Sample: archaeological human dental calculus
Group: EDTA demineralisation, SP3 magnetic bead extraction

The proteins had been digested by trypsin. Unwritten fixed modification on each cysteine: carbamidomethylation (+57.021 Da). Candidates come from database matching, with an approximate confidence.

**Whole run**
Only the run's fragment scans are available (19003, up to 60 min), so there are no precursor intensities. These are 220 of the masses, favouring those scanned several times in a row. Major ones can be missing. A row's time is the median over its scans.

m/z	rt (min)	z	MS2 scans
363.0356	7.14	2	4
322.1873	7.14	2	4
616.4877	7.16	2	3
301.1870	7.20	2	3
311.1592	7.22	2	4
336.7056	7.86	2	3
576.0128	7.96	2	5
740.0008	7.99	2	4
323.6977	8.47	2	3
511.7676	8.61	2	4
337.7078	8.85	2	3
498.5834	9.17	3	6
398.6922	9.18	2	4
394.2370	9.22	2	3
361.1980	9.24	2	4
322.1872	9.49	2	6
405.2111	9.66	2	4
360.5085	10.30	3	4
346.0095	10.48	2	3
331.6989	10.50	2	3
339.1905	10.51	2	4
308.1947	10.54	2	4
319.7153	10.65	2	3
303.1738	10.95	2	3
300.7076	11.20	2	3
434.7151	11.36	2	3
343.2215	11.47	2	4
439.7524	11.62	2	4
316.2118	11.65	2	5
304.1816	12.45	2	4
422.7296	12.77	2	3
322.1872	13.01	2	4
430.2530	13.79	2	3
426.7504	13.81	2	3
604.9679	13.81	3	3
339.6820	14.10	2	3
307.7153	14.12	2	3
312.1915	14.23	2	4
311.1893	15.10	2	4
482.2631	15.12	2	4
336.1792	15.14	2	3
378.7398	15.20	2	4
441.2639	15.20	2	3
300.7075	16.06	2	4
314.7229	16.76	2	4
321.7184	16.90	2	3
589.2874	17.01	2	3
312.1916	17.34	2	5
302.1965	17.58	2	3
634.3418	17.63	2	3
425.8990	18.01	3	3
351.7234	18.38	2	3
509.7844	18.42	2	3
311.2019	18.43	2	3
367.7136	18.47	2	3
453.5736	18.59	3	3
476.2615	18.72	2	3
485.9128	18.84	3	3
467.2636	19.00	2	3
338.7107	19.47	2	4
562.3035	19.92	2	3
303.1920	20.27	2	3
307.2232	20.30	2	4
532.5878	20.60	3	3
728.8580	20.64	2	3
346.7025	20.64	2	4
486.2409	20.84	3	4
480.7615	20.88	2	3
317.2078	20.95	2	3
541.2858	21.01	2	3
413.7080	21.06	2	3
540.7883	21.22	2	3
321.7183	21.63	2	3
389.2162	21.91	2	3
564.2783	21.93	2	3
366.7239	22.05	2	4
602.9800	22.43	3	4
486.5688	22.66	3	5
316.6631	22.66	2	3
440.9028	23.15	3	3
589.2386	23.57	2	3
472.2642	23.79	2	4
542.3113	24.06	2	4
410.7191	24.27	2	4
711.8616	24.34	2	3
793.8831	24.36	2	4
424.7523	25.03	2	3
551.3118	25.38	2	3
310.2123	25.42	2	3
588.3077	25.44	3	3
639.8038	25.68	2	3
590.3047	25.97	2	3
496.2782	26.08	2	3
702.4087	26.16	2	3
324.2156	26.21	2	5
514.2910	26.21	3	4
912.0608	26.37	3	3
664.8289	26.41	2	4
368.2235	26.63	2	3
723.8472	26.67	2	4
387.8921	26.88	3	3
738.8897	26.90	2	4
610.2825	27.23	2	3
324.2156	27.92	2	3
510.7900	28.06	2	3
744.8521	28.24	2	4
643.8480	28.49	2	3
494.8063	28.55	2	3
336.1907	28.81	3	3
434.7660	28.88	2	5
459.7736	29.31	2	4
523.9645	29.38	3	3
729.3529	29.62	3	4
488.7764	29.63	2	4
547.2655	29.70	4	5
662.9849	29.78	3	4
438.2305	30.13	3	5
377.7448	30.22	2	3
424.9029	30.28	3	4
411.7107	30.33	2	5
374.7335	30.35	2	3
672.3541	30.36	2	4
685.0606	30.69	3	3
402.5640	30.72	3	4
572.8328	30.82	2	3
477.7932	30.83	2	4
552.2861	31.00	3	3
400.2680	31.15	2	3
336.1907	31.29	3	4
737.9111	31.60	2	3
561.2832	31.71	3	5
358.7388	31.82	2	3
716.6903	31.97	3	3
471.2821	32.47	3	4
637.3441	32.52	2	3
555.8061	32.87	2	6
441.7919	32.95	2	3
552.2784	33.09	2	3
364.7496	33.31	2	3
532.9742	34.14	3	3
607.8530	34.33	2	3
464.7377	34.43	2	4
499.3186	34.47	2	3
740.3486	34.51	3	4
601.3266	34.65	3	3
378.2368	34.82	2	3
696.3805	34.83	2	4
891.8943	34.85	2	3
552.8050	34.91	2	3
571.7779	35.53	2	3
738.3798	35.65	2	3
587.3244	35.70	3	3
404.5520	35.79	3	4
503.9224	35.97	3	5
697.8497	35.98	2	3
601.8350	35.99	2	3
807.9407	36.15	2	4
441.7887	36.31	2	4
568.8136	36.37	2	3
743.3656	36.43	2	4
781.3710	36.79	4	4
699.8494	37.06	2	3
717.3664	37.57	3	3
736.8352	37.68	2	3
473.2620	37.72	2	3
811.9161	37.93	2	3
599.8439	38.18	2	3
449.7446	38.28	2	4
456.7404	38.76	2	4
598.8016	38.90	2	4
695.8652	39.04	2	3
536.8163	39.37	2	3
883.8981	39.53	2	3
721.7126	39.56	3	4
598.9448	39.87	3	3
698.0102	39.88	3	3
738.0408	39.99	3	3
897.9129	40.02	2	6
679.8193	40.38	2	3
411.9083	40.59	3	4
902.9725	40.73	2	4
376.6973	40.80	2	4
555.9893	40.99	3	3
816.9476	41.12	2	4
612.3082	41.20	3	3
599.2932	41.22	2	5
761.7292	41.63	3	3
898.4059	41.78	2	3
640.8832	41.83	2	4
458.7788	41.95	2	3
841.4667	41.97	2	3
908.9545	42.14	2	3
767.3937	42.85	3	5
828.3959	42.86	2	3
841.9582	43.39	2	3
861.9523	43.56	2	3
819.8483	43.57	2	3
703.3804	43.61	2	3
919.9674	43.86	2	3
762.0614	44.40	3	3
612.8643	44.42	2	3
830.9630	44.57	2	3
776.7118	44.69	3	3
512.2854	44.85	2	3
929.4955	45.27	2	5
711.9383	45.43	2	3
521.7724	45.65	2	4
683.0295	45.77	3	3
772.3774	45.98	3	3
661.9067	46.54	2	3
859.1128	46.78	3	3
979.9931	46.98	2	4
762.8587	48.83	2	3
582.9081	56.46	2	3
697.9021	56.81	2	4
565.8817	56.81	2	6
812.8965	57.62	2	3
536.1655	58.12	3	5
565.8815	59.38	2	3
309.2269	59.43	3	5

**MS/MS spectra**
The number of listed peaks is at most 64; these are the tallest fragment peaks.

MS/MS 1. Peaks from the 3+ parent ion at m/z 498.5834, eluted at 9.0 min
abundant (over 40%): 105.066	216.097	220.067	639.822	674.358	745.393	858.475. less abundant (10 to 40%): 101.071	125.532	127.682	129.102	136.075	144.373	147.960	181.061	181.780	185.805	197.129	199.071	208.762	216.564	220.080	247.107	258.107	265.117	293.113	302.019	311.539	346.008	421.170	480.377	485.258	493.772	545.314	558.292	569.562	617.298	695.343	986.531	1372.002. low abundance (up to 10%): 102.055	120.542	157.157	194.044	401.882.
Putative IDs:
1) SQYEQLAEQNRK (99%)
Peaks accounted for: 545.314 = y4, 674.358 = y5, 745.393 = y6, 858.475 = y7, 986.531 = y8, 493.772 = y8++, 558.292 = y9++, 639.822 = y10++, 216.097 = b2, 129.102 = y1-H2O, 485.258 = y8-NH3++, 695.343 = y11-NH3++, 199.071 = b2-NH3, 258.107 = int. EQ, 265.117 = int. YE-CO, 293.113 = int. YE, 421.170 = int. QYE, 101.071 = imm Q, 102.055 = imm E, 136.075 = imm Y

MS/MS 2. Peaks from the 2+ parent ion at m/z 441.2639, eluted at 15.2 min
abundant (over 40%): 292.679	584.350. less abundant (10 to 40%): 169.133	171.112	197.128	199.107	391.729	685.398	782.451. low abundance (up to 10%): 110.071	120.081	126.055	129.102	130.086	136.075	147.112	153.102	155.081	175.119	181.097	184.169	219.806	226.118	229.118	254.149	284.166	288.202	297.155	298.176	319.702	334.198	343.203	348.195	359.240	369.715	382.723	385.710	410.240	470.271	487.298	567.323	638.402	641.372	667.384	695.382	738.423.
Putative IDs:
1) VPTPQAIR (99%)
Peaks accounted for: 175.119 = y1, 288.202 = y2, 359.240 = y3, 487.298 = y4, 584.350 = y5, 292.679 = y5++, 685.398 = y6, 343.203 = y6++, 782.451 = y7, 391.729 = y7++, 197.128 = b2, 298.176 = b3, 470.271 = y4-NH3, 567.323 = y5-NH3, 284.166 = y5-NH3++, 667.384 = y6-H2O, 334.198 = y6-H2O++, 382.723 = y7-H2O++, 169.133 = a2, 171.112 = int. PT-CO, 181.097 = int. PT-H2O, 199.107 = int. PT, 226.118 = int. PQ, 297.155 = int. PQA, 410.240 = int. PQAI

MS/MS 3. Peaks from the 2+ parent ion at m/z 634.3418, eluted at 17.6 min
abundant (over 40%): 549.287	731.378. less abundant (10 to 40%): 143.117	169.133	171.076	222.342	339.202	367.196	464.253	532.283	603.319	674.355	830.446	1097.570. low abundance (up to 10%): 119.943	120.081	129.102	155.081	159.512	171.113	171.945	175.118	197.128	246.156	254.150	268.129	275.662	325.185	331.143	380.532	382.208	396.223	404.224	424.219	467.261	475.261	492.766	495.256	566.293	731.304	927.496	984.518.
Putative IDs:
1) GIP[+15.9949]GPVGAAGATGAR (90%)
Peaks accounted for: 175.118 = y1, 246.156 = y2, 404.224 = y4, 475.261 = y5, 532.283 = y6, 603.319 = y7, 674.355 = y8, 731.378 = y9, 830.446 = y10, 927.496 = y11, 464.253 = y11++, 984.518 = y12, 492.766 = y12++, 1097.570 = y13, 549.287 = y13++, 171.113 = b2, 143.117 = a2, 155.081 = int. GP, 169.133 = int. PV-CO, 171.076 = int. P[+15.9949]G, 197.128 = int. PV, 254.150 = int. GPV, 268.129 = int. P[+15.9949]GP, 325.185 = int. PVGA, 367.196 = int. P[+15.9949]GPV, 396.223 = int. PVGAA, 424.219 = int. P[+15.9949]GPVG, 495.256 = int. P[+15.9949]GPVGA

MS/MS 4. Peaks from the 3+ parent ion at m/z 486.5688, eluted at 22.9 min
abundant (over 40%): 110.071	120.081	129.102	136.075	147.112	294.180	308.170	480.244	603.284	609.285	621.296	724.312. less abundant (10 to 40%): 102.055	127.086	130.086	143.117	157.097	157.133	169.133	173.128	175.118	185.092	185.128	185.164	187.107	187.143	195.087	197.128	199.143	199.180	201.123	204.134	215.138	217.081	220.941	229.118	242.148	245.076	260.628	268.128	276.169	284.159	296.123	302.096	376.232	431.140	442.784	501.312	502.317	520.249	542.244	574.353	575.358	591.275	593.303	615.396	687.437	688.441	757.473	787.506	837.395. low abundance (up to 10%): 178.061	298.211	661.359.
Putative IDs:
1) LGHPDTLN[+0.9840]Q[+0.9840]GEFK (99%)
Peaks accounted for: 147.112 = y1, 294.180 = y2, 480.244 = y4, 609.285 = y5, 724.312 = y6, 837.395 = y7, 308.170 = b3, 520.249 = b5, 260.628 = b5++, 621.296 = b6, 129.102 = y1-H2O, 130.086 = y1-NH3, 276.169 = y2-H2O, 591.275 = y5-H2O, 603.284 = b6-H2O, 143.117 = a2, 593.303 = a6, 187.143 = int. TL-CO, 195.087 = int. GH, 197.128 = int. TL-H2O, 201.123 = int. LN[+0.9840]-CO, 215.138 = int. TL, 217.081 = int. DT, 229.118 = int. LN[+0.9840], 245.076 = int. N[+0.9840]Q[+0.9840], 302.096 = int. N[+0.9840]Q[+0.9840]G, 431.140 = int. N[+0.9840]Q[+0.9840]GE, 542.244 = int. PDTLN[+0.9840], 102.055 = imm E, 110.071 = imm H, 120.081 = imm F

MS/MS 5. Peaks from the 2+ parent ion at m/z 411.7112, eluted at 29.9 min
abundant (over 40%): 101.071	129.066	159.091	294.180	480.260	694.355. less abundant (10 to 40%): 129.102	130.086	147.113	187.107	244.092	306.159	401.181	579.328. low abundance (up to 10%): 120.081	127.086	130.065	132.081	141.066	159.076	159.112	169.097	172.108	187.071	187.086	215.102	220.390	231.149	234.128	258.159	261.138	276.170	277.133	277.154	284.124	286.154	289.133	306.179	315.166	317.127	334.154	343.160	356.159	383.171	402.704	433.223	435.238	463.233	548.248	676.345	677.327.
Putative IDs:
1) GADVWFK (95%)
Peaks accounted for: 147.113 = y1, 294.180 = y2, 480.260 = y3, 579.328 = y4, 694.355 = y5, 129.066 = b2, 244.092 = b3, 343.160 = b4, 129.102 = y1-H2O, 130.086 = y1-NH3, 276.170 = y2-H2O, 277.154 = y2-NH3, 463.233 = y3-NH3, 676.345 = y5-H2O, 677.327 = y5-NH3, 101.071 = a2, 315.166 = a4, 402.704 = parent-H2O++, 159.076 = int. AD-CO, 187.071 = int. AD, 187.107 = int. DV-CO, 215.102 = int. DV, 258.159 = int. VW-CO, 286.154 = int. VW, 306.159 = int. WF-CO, 334.154 = int. WF, 401.181 = int. DVW, 433.223 = int. VWF, 548.248 = int. DVWF, 120.081 = imm F, 159.091 = imm W

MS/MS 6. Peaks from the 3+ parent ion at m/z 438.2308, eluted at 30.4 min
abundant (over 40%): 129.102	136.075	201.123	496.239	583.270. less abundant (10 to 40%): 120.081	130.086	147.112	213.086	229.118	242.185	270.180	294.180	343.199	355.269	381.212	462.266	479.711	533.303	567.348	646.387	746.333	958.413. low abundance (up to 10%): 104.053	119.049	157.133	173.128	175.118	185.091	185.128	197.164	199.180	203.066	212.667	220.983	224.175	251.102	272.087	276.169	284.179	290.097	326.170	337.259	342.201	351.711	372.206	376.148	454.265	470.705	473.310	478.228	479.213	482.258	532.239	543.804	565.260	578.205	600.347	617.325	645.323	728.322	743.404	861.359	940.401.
Putative IDs:
1) IKIPDYSDSFK (99%)
Peaks accounted for: 147.112 = y1, 294.180 = y2, 381.212 = y3, 496.239 = y4, 583.270 = y5, 746.333 = y6, 861.359 = y7, 958.413 = y8, 479.711 = y8++, 242.185 = b2, 355.269 = b3, 567.348 = b5, 284.179 = b5++, 129.102 = y1-H2O, 130.086 = y1-NH3, 276.169 = y2-H2O, 478.228 = y4-H2O, 479.213 = y4-NH3, 565.260 = y5-H2O, 728.322 = y6-H2O, 940.401 = y8-H2O, 470.705 = y8-H2O++, 224.175 = b2-H2O, 337.259 = b3-H2O, 185.091 = int. PD-CO, 203.066 = int. SD, 213.086 = int. PD, 251.102 = int. YS, 272.087 = int. SDS-H2O, 290.097 = int. SDS, 326.170 = int. IPD, 376.148 = int. PDY, 454.265 = int. KIPD, 578.205 = int. PDYSD, 120.081 = imm F, 136.075 = imm Y

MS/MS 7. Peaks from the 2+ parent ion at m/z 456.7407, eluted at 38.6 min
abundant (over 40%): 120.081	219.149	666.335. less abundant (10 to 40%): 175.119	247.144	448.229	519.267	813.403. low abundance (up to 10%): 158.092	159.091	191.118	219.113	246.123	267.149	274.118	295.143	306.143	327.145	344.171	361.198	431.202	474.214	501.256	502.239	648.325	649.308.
Putative IDs:
1) VFFASWR (99%)
Peaks accounted for: 175.119 = y1, 361.198 = y2, 448.229 = y3, 519.267 = y4, 666.335 = y5, 813.403 = y6, 247.144 = b2, 158.092 = y1-NH3, 344.171 = y2-NH3, 431.202 = y3-NH3, 501.256 = y4-H2O, 502.239 = y4-NH3, 648.325 = y5-H2O, 649.308 = y5-NH3, 219.149 = a2, 191.118 = int. FA-CO, 219.113 = int. FA, 246.123 = int. SW-CO, 267.149 = int. FF-CO, 274.118 = int. SW, 295.143 = int. FF, 306.143 = int. FAS, 120.081 = imm F, 159.091 = imm W

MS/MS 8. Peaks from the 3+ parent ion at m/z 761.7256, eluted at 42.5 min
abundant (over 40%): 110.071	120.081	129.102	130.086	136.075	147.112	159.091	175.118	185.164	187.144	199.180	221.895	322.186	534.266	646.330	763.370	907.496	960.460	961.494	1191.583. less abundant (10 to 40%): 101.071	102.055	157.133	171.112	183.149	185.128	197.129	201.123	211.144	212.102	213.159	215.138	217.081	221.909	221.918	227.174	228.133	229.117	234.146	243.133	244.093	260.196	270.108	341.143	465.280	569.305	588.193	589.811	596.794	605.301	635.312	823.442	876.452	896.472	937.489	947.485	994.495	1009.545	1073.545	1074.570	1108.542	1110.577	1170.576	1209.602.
Putative IDs:
1) IITHPNFNGNTLDNDIMLIK (90%)
Peaks accounted for: 147.112 = y1, 260.196 = y2, 187.144 = y3++, 961.494 = y8, 1074.570 = y9, 227.174 = b2, 465.280 = b4, 823.442 = b7, 937.489 = b8, 994.495 = b9, 1108.542 = b10, 1209.602 = b11, 605.301 = b11++, 129.102 = y1-H2O, 130.086 = y1-NH3, 1191.583 = b11-H2O, 596.794 = b11-NH3++, 199.180 = a2, 110.071 = imm H, 120.081 = imm F

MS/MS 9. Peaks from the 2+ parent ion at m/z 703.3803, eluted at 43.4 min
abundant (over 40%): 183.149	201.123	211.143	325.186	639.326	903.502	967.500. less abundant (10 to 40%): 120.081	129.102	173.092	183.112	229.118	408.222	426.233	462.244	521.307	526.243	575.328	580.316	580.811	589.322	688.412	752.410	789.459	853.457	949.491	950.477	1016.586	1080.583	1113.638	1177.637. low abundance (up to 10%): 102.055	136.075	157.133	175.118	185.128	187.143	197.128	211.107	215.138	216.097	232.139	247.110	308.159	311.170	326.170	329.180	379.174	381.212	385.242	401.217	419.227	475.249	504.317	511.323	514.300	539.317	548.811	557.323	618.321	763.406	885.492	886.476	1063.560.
Putative IDs:
1) EVPLNTIIFM[+15.9949]GR (99%)
Peaks accounted for: 175.118 = y1, 232.139 = y2, 379.174 = y3, 526.243 = y4, 639.326 = y5, 752.410 = y6, 853.457 = y7, 967.500 = y8, 1080.583 = y9, 1177.637 = y10, 589.322 = y10++, 229.118 = b2, 326.170 = b3, 462.244 = y4-CH4SO, 575.328 = y5-CH4SO, 688.412 = y6-CH4SO, 789.459 = y7-CH4SO, 903.502 = y8-CH4SO, 949.491 = y8-H2O, 950.477 = y8-NH3, 475.249 = y8-H2O++, 1016.586 = y9-CH4SO, 1063.560 = y9-NH3, 1113.638 = y10-CH4SO, 557.323 = y10-CH4SO++, 580.316 = y10-H2O++, 580.811 = y10-NH3++, 211.107 = b2-H2O, 308.159 = b3-H2O, 102.055 = a1, 201.123 = a2, 183.149 = int. PL-CO, 187.143 = int. TI-CO, 197.128 = int. VP, 211.143 = int. PL, 215.138 = int. TI, 216.097 = int. NT, 311.170 = int. LNT-H2O, 325.186 = int. PLN, 329.180 = int. LNT, 426.233 = int. PLNT, 539.317 = int. PLNTI, 120.081 = imm F

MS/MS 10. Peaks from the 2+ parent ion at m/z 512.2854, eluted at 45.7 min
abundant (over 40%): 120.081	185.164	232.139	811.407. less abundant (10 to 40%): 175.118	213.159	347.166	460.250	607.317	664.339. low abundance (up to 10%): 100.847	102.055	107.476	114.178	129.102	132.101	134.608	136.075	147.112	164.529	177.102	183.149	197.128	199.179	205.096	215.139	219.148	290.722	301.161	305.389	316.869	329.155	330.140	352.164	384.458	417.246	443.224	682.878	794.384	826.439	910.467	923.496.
Putative IDs:
1) LVFGFLN[+0.9840]GR (99%)
Peaks accounted for: 175.118 = y1, 232.139 = y2, 347.166 = y3, 460.250 = y4, 607.317 = y5, 664.339 = y6, 811.407 = y7, 910.467 = y8, 213.159 = b2, 417.246 = b4, 329.155 = y3-H2O, 330.140 = y3-NH3, 443.224 = y4-NH3, 794.384 = y7-NH3, 185.164 = a2, 177.102 = int. FG-CO, 205.096 = int. FG, 352.164 = int. FGF, 120.081 = imm F

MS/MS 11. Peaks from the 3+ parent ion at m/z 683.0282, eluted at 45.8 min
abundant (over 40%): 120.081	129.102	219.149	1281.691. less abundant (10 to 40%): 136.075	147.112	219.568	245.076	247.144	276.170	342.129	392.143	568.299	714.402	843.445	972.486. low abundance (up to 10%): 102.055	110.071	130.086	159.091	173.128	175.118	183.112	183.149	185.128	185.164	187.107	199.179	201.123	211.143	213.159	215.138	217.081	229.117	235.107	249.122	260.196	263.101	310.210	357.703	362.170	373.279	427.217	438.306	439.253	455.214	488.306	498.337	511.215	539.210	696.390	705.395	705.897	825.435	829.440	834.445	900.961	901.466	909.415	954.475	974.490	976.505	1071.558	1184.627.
Putative IDs:
1) VFDEFKPLVEEPQ[+0.9840]N[+0.9840]LIK (98%)
Peaks accounted for: 147.112 = y1, 260.196 = y2, 373.279 = y3, 488.306 = y4, 714.402 = y6, 357.703 = y6++, 843.445 = y7, 972.486 = y8, 1071.558 = y9, 1184.627 = y10, 1281.691 = y11, 705.395 = y12++, 900.961 = y15++, 974.490 = y16++, 247.144 = b2, 362.170 = b3, 976.505 = b8, 129.102 = y1-H2O, 130.086 = y1-NH3, 825.435 = y7-H2O, 954.475 = y8-H2O, 696.390 = y12-H2O++, 834.445 = y14-H2O++, 219.149 = a2, 183.149 = int. PL-CO, 185.164 = int. LV-CO, 201.123 = int. VE-CO, 211.143 = int. PL, 213.159 = int. LV, 217.081 = int. DE-CO, 229.117 = int. VE, 235.107 = int. FD-CO, 245.076 = int. DE, 263.101 = int. FD, 276.170 = int. FK, 310.210 = int. PLV, 342.129 = int. PQ[+0.9840]N[+0.9840], 392.143 = int. FDE, 438.306 = int. KPLV, 439.253 = int. PLVE, 455.214 = int. VEEP, 539.210 = int. FDEF, 568.299 = int. PLVEE, 102.055 = imm E, 120.081 = imm F, 705.897 = y12++ isotope, 901.466 = y15++ isotope

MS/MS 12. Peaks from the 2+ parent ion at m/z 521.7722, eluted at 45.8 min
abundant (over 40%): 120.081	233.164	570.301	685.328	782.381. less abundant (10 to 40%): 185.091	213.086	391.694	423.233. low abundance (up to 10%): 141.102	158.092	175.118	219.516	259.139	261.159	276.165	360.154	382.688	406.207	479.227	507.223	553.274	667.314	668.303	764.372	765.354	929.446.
Putative IDs:
1) LFPDFFTR (99%)
Peaks accounted for: 175.118 = y1, 276.165 = y2, 423.233 = y3, 570.301 = y4, 685.328 = y5, 782.381 = y6, 391.694 = y6++, 929.446 = y7, 261.159 = b2, 158.092 = y1-NH3, 259.139 = y2-NH3, 406.207 = y3-NH3, 553.274 = y4-NH3, 667.314 = y5-H2O, 668.303 = y5-NH3, 764.372 = y6-H2O, 765.354 = y6-NH3, 382.688 = y6-H2O++, 233.164 = a2, 185.091 = int. PD-CO, 213.086 = int. PD, 360.154 = int. FPD, 507.223 = int. FPDF, 120.081 = imm F

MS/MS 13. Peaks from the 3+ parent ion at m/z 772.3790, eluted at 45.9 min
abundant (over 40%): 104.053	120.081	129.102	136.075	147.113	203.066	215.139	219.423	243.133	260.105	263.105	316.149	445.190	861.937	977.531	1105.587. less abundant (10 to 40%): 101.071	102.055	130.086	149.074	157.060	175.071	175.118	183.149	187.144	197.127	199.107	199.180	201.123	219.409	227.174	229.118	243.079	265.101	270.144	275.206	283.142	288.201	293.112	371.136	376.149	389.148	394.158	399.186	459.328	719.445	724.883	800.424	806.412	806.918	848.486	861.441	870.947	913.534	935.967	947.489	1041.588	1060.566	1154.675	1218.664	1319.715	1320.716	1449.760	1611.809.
Putative IDs:
1) SDLEMQYETLQEELM[+15.9949]ALKK (99%)
Peaks accounted for: 147.113 = y1, 275.206 = y2, 459.328 = y4, 719.445 = y6, 848.486 = y7, 977.531 = y8, 1105.587 = y9, 1218.664 = y10, 1319.715 = y11, 724.883 = y12++, 1611.809 = y13, 806.412 = y13++, 935.967 = y15++, 203.066 = b2, 316.149 = b3, 445.190 = b4, 129.102 = y1-H2O, 130.086 = y1-NH3, 913.534 = y8-CH4SO, 1041.588 = y9-CH4SO, 1154.675 = y10-CH4SO, 861.441 = y14-H2O++, 861.937 = y14-NH3++, 175.071 = a2, 371.136 = int. EMQ-H2O, 376.149 = int. YET-H2O, 389.148 = int. EMQ, 394.158 = int. YET, 101.071 = imm Q, 102.055 = imm E, 104.053 = imm M, 136.075 = imm Y, 806.918 = y13++ isotope, 1320.716 = y11 isotope

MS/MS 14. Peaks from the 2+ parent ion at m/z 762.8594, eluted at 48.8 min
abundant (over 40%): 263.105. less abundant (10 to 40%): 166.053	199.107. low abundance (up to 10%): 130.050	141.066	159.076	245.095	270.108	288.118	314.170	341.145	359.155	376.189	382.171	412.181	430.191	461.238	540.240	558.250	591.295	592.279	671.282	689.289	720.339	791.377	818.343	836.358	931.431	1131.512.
Putative IDs:
1) GTEAAGAMFLEAIPM[+15.9949] (98%)
Peaks accounted for: 166.053 = y1, 263.105 = y2, 376.189 = y3, 159.076 = b2, 288.118 = b3, 359.155 = b4, 430.191 = b5, 558.250 = b7, 689.289 = b8, 836.358 = b9, 199.107 = y2-CH4SO, 245.095 = y2-H2O, 141.066 = b2-H2O, 270.108 = b3-H2O, 341.145 = b4-H2O, 412.181 = b5-H2O, 540.240 = b7-H2O, 671.282 = b8-H2O, 818.343 = b9-H2O, 931.431 = b10-H2O, 1131.512 = b12-H2O, 314.170 = int. LEA, 461.238 = int. FLEA

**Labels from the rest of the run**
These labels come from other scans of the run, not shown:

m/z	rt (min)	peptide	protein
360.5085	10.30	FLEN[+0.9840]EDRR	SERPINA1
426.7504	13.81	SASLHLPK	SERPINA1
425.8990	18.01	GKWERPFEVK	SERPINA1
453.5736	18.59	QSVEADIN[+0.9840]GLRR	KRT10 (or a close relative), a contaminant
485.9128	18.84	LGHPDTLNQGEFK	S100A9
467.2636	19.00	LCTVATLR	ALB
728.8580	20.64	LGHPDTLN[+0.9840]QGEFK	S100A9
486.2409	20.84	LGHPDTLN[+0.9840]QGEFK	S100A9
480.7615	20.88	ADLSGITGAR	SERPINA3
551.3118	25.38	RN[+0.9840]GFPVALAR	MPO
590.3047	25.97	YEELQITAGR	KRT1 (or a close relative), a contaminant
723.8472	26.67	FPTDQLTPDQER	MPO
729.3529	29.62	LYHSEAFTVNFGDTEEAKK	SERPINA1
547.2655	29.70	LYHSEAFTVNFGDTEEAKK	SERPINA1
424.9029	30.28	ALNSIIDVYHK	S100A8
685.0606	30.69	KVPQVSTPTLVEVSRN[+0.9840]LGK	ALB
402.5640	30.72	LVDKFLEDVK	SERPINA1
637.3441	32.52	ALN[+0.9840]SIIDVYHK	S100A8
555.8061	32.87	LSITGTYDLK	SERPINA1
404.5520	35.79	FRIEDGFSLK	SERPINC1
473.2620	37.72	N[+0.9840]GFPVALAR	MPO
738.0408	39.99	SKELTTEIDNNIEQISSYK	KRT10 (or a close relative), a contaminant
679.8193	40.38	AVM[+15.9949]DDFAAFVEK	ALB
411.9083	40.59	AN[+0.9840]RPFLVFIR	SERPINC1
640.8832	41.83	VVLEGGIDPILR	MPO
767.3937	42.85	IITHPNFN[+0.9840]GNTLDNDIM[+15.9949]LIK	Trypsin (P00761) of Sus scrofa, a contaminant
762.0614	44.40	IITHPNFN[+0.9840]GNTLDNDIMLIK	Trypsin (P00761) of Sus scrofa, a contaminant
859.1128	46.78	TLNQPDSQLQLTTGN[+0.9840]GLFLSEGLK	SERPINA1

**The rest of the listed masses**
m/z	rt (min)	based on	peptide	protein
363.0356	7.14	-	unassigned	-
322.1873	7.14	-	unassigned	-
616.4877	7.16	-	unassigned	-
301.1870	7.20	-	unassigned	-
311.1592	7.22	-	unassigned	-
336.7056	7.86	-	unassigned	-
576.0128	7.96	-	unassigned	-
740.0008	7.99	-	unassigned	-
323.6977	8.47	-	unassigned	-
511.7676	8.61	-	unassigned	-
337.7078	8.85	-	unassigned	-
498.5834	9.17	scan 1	SQYEQLAEQNRK	KRT10 (or a close relative), a contaminant
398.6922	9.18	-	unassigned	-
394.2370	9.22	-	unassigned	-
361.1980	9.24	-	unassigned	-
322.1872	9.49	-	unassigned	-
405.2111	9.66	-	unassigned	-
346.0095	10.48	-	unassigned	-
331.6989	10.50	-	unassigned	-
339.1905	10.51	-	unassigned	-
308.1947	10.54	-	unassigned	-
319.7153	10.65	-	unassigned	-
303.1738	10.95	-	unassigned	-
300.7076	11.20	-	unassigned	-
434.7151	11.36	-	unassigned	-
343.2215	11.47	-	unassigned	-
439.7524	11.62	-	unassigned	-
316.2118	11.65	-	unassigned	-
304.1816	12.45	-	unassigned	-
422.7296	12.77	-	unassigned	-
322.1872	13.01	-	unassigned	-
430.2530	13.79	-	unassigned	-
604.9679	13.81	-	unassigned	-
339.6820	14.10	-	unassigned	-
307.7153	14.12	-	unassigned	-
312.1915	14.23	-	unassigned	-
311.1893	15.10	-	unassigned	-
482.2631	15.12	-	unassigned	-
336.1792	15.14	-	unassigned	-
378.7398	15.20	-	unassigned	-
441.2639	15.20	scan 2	VPTPQAIR	PGLYRP1
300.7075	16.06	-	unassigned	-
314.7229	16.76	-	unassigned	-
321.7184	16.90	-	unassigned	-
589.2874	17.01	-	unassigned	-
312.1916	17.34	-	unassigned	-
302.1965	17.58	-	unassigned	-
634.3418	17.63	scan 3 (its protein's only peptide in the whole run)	GIP[+15.9949]GPVGAAGATGAR	COL1A2 (rests on one peptide)
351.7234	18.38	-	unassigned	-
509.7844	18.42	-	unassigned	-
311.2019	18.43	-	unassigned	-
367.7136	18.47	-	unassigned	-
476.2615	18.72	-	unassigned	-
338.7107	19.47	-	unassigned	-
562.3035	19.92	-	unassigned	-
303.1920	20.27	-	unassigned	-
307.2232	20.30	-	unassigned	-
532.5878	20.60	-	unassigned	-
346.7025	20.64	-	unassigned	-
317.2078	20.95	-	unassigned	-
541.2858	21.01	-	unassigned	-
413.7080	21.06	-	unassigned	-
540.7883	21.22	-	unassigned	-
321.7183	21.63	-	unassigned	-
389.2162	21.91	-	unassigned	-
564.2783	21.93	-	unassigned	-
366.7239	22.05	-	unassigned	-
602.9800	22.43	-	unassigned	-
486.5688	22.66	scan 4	LGHPDTLN[+0.9840]Q[+0.9840]GEFK	S100A9
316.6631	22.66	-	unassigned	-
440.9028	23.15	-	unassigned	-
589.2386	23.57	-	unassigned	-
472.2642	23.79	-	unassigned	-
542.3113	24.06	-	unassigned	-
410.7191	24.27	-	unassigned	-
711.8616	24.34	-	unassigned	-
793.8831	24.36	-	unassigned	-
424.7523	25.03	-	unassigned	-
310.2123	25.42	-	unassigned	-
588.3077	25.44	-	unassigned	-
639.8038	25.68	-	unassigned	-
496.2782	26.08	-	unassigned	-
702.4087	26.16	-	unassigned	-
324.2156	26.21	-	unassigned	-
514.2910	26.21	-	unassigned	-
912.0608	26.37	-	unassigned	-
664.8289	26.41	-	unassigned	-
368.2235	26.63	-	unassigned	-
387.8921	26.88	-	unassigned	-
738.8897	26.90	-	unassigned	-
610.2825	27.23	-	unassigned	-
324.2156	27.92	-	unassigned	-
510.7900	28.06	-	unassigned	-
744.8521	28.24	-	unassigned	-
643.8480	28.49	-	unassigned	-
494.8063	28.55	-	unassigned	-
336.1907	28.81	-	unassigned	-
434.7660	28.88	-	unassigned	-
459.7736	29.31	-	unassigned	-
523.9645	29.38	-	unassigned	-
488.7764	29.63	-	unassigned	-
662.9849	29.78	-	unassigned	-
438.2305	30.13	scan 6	IKIPDYSDSFK	BPI
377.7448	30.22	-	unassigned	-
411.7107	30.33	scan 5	GADVWFK	S100A8
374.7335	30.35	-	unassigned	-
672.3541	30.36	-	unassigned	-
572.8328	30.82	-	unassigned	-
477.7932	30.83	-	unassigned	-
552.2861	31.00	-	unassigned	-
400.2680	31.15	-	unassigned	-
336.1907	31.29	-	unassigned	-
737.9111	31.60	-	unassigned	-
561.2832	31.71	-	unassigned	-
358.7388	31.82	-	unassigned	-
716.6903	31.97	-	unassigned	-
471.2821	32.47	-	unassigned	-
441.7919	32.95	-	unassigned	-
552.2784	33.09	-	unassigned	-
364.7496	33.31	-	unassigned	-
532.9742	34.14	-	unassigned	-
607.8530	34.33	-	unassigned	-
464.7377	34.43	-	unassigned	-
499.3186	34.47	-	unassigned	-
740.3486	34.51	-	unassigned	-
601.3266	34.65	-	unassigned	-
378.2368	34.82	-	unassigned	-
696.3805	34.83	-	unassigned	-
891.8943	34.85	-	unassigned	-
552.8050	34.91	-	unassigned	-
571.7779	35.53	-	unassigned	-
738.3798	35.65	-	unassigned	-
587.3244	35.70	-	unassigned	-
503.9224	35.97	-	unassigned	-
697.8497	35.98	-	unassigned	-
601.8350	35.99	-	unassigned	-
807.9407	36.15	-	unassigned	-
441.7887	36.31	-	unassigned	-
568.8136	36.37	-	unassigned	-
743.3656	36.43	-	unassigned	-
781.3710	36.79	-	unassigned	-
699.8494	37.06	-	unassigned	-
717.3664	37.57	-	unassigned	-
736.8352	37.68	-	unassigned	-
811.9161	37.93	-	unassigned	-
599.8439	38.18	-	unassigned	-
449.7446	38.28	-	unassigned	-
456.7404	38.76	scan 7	VFFASWR	MPO
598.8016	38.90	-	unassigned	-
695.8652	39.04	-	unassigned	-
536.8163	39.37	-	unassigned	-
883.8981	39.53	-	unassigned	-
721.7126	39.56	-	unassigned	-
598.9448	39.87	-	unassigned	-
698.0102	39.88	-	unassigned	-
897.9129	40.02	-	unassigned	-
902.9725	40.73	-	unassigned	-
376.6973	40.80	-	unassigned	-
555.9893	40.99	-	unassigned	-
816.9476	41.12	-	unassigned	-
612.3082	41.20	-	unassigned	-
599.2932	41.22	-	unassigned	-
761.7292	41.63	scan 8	IITHPNFNGNTLDNDIMLIK	Trypsin (P00761) of Sus scrofa, a contaminant
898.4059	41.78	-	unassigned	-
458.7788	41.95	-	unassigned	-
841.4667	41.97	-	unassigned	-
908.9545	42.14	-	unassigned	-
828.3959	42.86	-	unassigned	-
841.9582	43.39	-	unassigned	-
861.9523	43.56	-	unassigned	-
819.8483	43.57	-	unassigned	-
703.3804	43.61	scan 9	EVPLNTIIFM[+15.9949]GR	SERPINC1
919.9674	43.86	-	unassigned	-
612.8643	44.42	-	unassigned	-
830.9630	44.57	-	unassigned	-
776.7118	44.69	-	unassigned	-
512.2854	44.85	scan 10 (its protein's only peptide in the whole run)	LVFGFLN[+0.9840]GR	PNP (rests on one peptide)
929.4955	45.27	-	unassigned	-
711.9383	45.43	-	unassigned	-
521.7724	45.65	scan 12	LFPDFFTR	PRTN3
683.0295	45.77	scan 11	VFDEFKPLVEEPQ[+0.9840]N[+0.9840]LIK	ALB
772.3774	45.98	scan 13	SDLEMQYETLQEELM[+15.9949]ALKK	KRT9 (or a close relative), a contaminant
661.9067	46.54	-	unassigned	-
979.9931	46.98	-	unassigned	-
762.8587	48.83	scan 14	GTEAAGAMFLEAIPM[+15.9949]	SERPINA1
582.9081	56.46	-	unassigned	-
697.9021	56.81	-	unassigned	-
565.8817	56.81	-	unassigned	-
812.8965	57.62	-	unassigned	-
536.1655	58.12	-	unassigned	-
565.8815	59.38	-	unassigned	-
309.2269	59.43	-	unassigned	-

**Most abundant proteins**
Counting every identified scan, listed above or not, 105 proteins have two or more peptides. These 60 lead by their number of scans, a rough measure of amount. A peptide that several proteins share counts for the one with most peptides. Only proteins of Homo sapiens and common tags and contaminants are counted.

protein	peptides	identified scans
Alpha-1-antitrypsin (SERPINA1, P01009)	51	145
Myeloperoxidase (MPO, P05164)	36	111
Antithrombin-III (SERPINC1, P01008)	24	83
Trypsin (P00761, Sus scrofa), a common contaminant	20	71
Albumin (ALB, P02768)	33	67
Keratin, type II cytoskeletal 1 (KRT1, P04264), a common contaminant	33	62
Protein S100-A9 (S100A9, P06702)	20	57
Keratin, type II cytoskeletal 4 (KRT4, P19013), a common contaminant	30	51
Protein S100-A8 (S100A8, P05109)	12	50
Keratin, type I cytoskeletal 9 (KRT9, P35527), a common contaminant	23	43
Keratin, type I cytoskeletal 10 (KRT10, P13645), a common contaminant	27	42
Keratin, type I cytoskeletal 13 (KRT13, P13646), a common contaminant	21	42
Bactericidal permeability-increasing protein (BPI, P17213)	12	38
Alpha-amylase 1A (AMY1A, P0DUB6)	20	34
Keratin, type II cytoskeletal 2 epidermal (KRT2, P35908), a common contaminant	22	30
Complement C3 (C3, P01024)	17	29
Leukocyte elastase inhibitor (SERPINB1, P30740)	13	29
Serpin B3 (SERPINB3, P29508)	15	22
Annexin A1 (ANXA1, P04083)	13	19
Alpha-1-antichymotrypsin (SERPINA3, P01011)	9	19
Keratin, type II cytoskeletal 5 (KRT5, P13647), a common contaminant	16	18
Keratin, type II cytoskeletal 6A (KRT6A, P02538), a common contaminant	14	17
Serpin B10 (SERPINB10, P48595)	8	17
Gamma-glutamyl hydrolase (GGH, Q92820)	8	14
Desmoplakin (DSP, P15924)	13	13
Lactotransferrin (LTF, P02788)	10	11
Keratin, type I cytoskeletal 14 (KRT14, P02533), a common contaminant	9	11
Lysosomal Pro-X carboxypeptidase (PRCP, P42785)	8	11
Protein S100-A7 (S100A7, P31151)	4	11
Neutrophil elastase (ELANE, P08246)	4	10
Peptidoglycan recognition protein 1 (PGLYRP1, O75594)	3	10
Actin, cytoplasmic 2 (ACTG1, P63261) (or a close relative)	8	9
Resistin (RETN, Q9HD89)	3	9
Neutrophil defensin 3 (DEFA3, P59666) (or a close relative)	3	9
Azurocidin (AZU1, P20160)	6	8
Cathepsin G (CTSG, P08311)	5	8
Plasma protease C1 inhibitor (SERPING1, P05155)	5	8
Beta-lactoglobulin (LGB, P02754, Bos taurus), a common contaminant	5	8
Myeloblastin (PRTN3, P24158)	3	8
Ceruloplasmin (CP, P00450)	7	7
Immunoglobulin heavy constant alpha 1 (IGHA1, P01876)	6	7
Keratin, type I cytoskeletal 16 (KRT16, P08779), a common contaminant	5	7
Nucleoside diphosphate kinase B (NME2, P22392) (or a close relative)	4	7
Elongation factor 1-alpha 1 (EEF1A1, P68104) (or a close relative)	6	6
Junction plakoglobin (JUP, P14923)	6	6
Complement C4-A (C4A, P0C0L4) (or a close relative)	6	6
Keratin, type II cytoskeletal 78 (KRT78, Q8N1N4), a common contaminant	5	6
Protein-glutamine gamma-glutamyltransferase E (TGM3, Q08188)	5	6
Beta-glucuronidase (GUSB, P08236)	5	6
Prolactin-inducible protein (PIP, P12273)	5	5
Pancreatic adenocarcinoma up-regulated factor (ZG16B, Q96DA0)	5	5
Alpha-2-macroglobulin (A2M, P01023)	5	5
Heat shock protein beta-1 (HSPB1, P04792)	5	5
Histone H4 (H4C1, P62805)	4	5
Immunoglobulin heavy constant mu (IGHM, P01871) (or a close relative)	4	5
Glyceraldehyde-3-phosphate dehydrogenase (GAPDH, P04406)	4	5
Peroxiredoxin-1 (PRDX1, Q06830)	4	5
Cornulin (CRNN, Q9UBG3)	4	5
Vasodilator-stimulated phosphoprotein (VASP, P50552)	3	5
Cystatin-B (CSTB, P04080)	3	5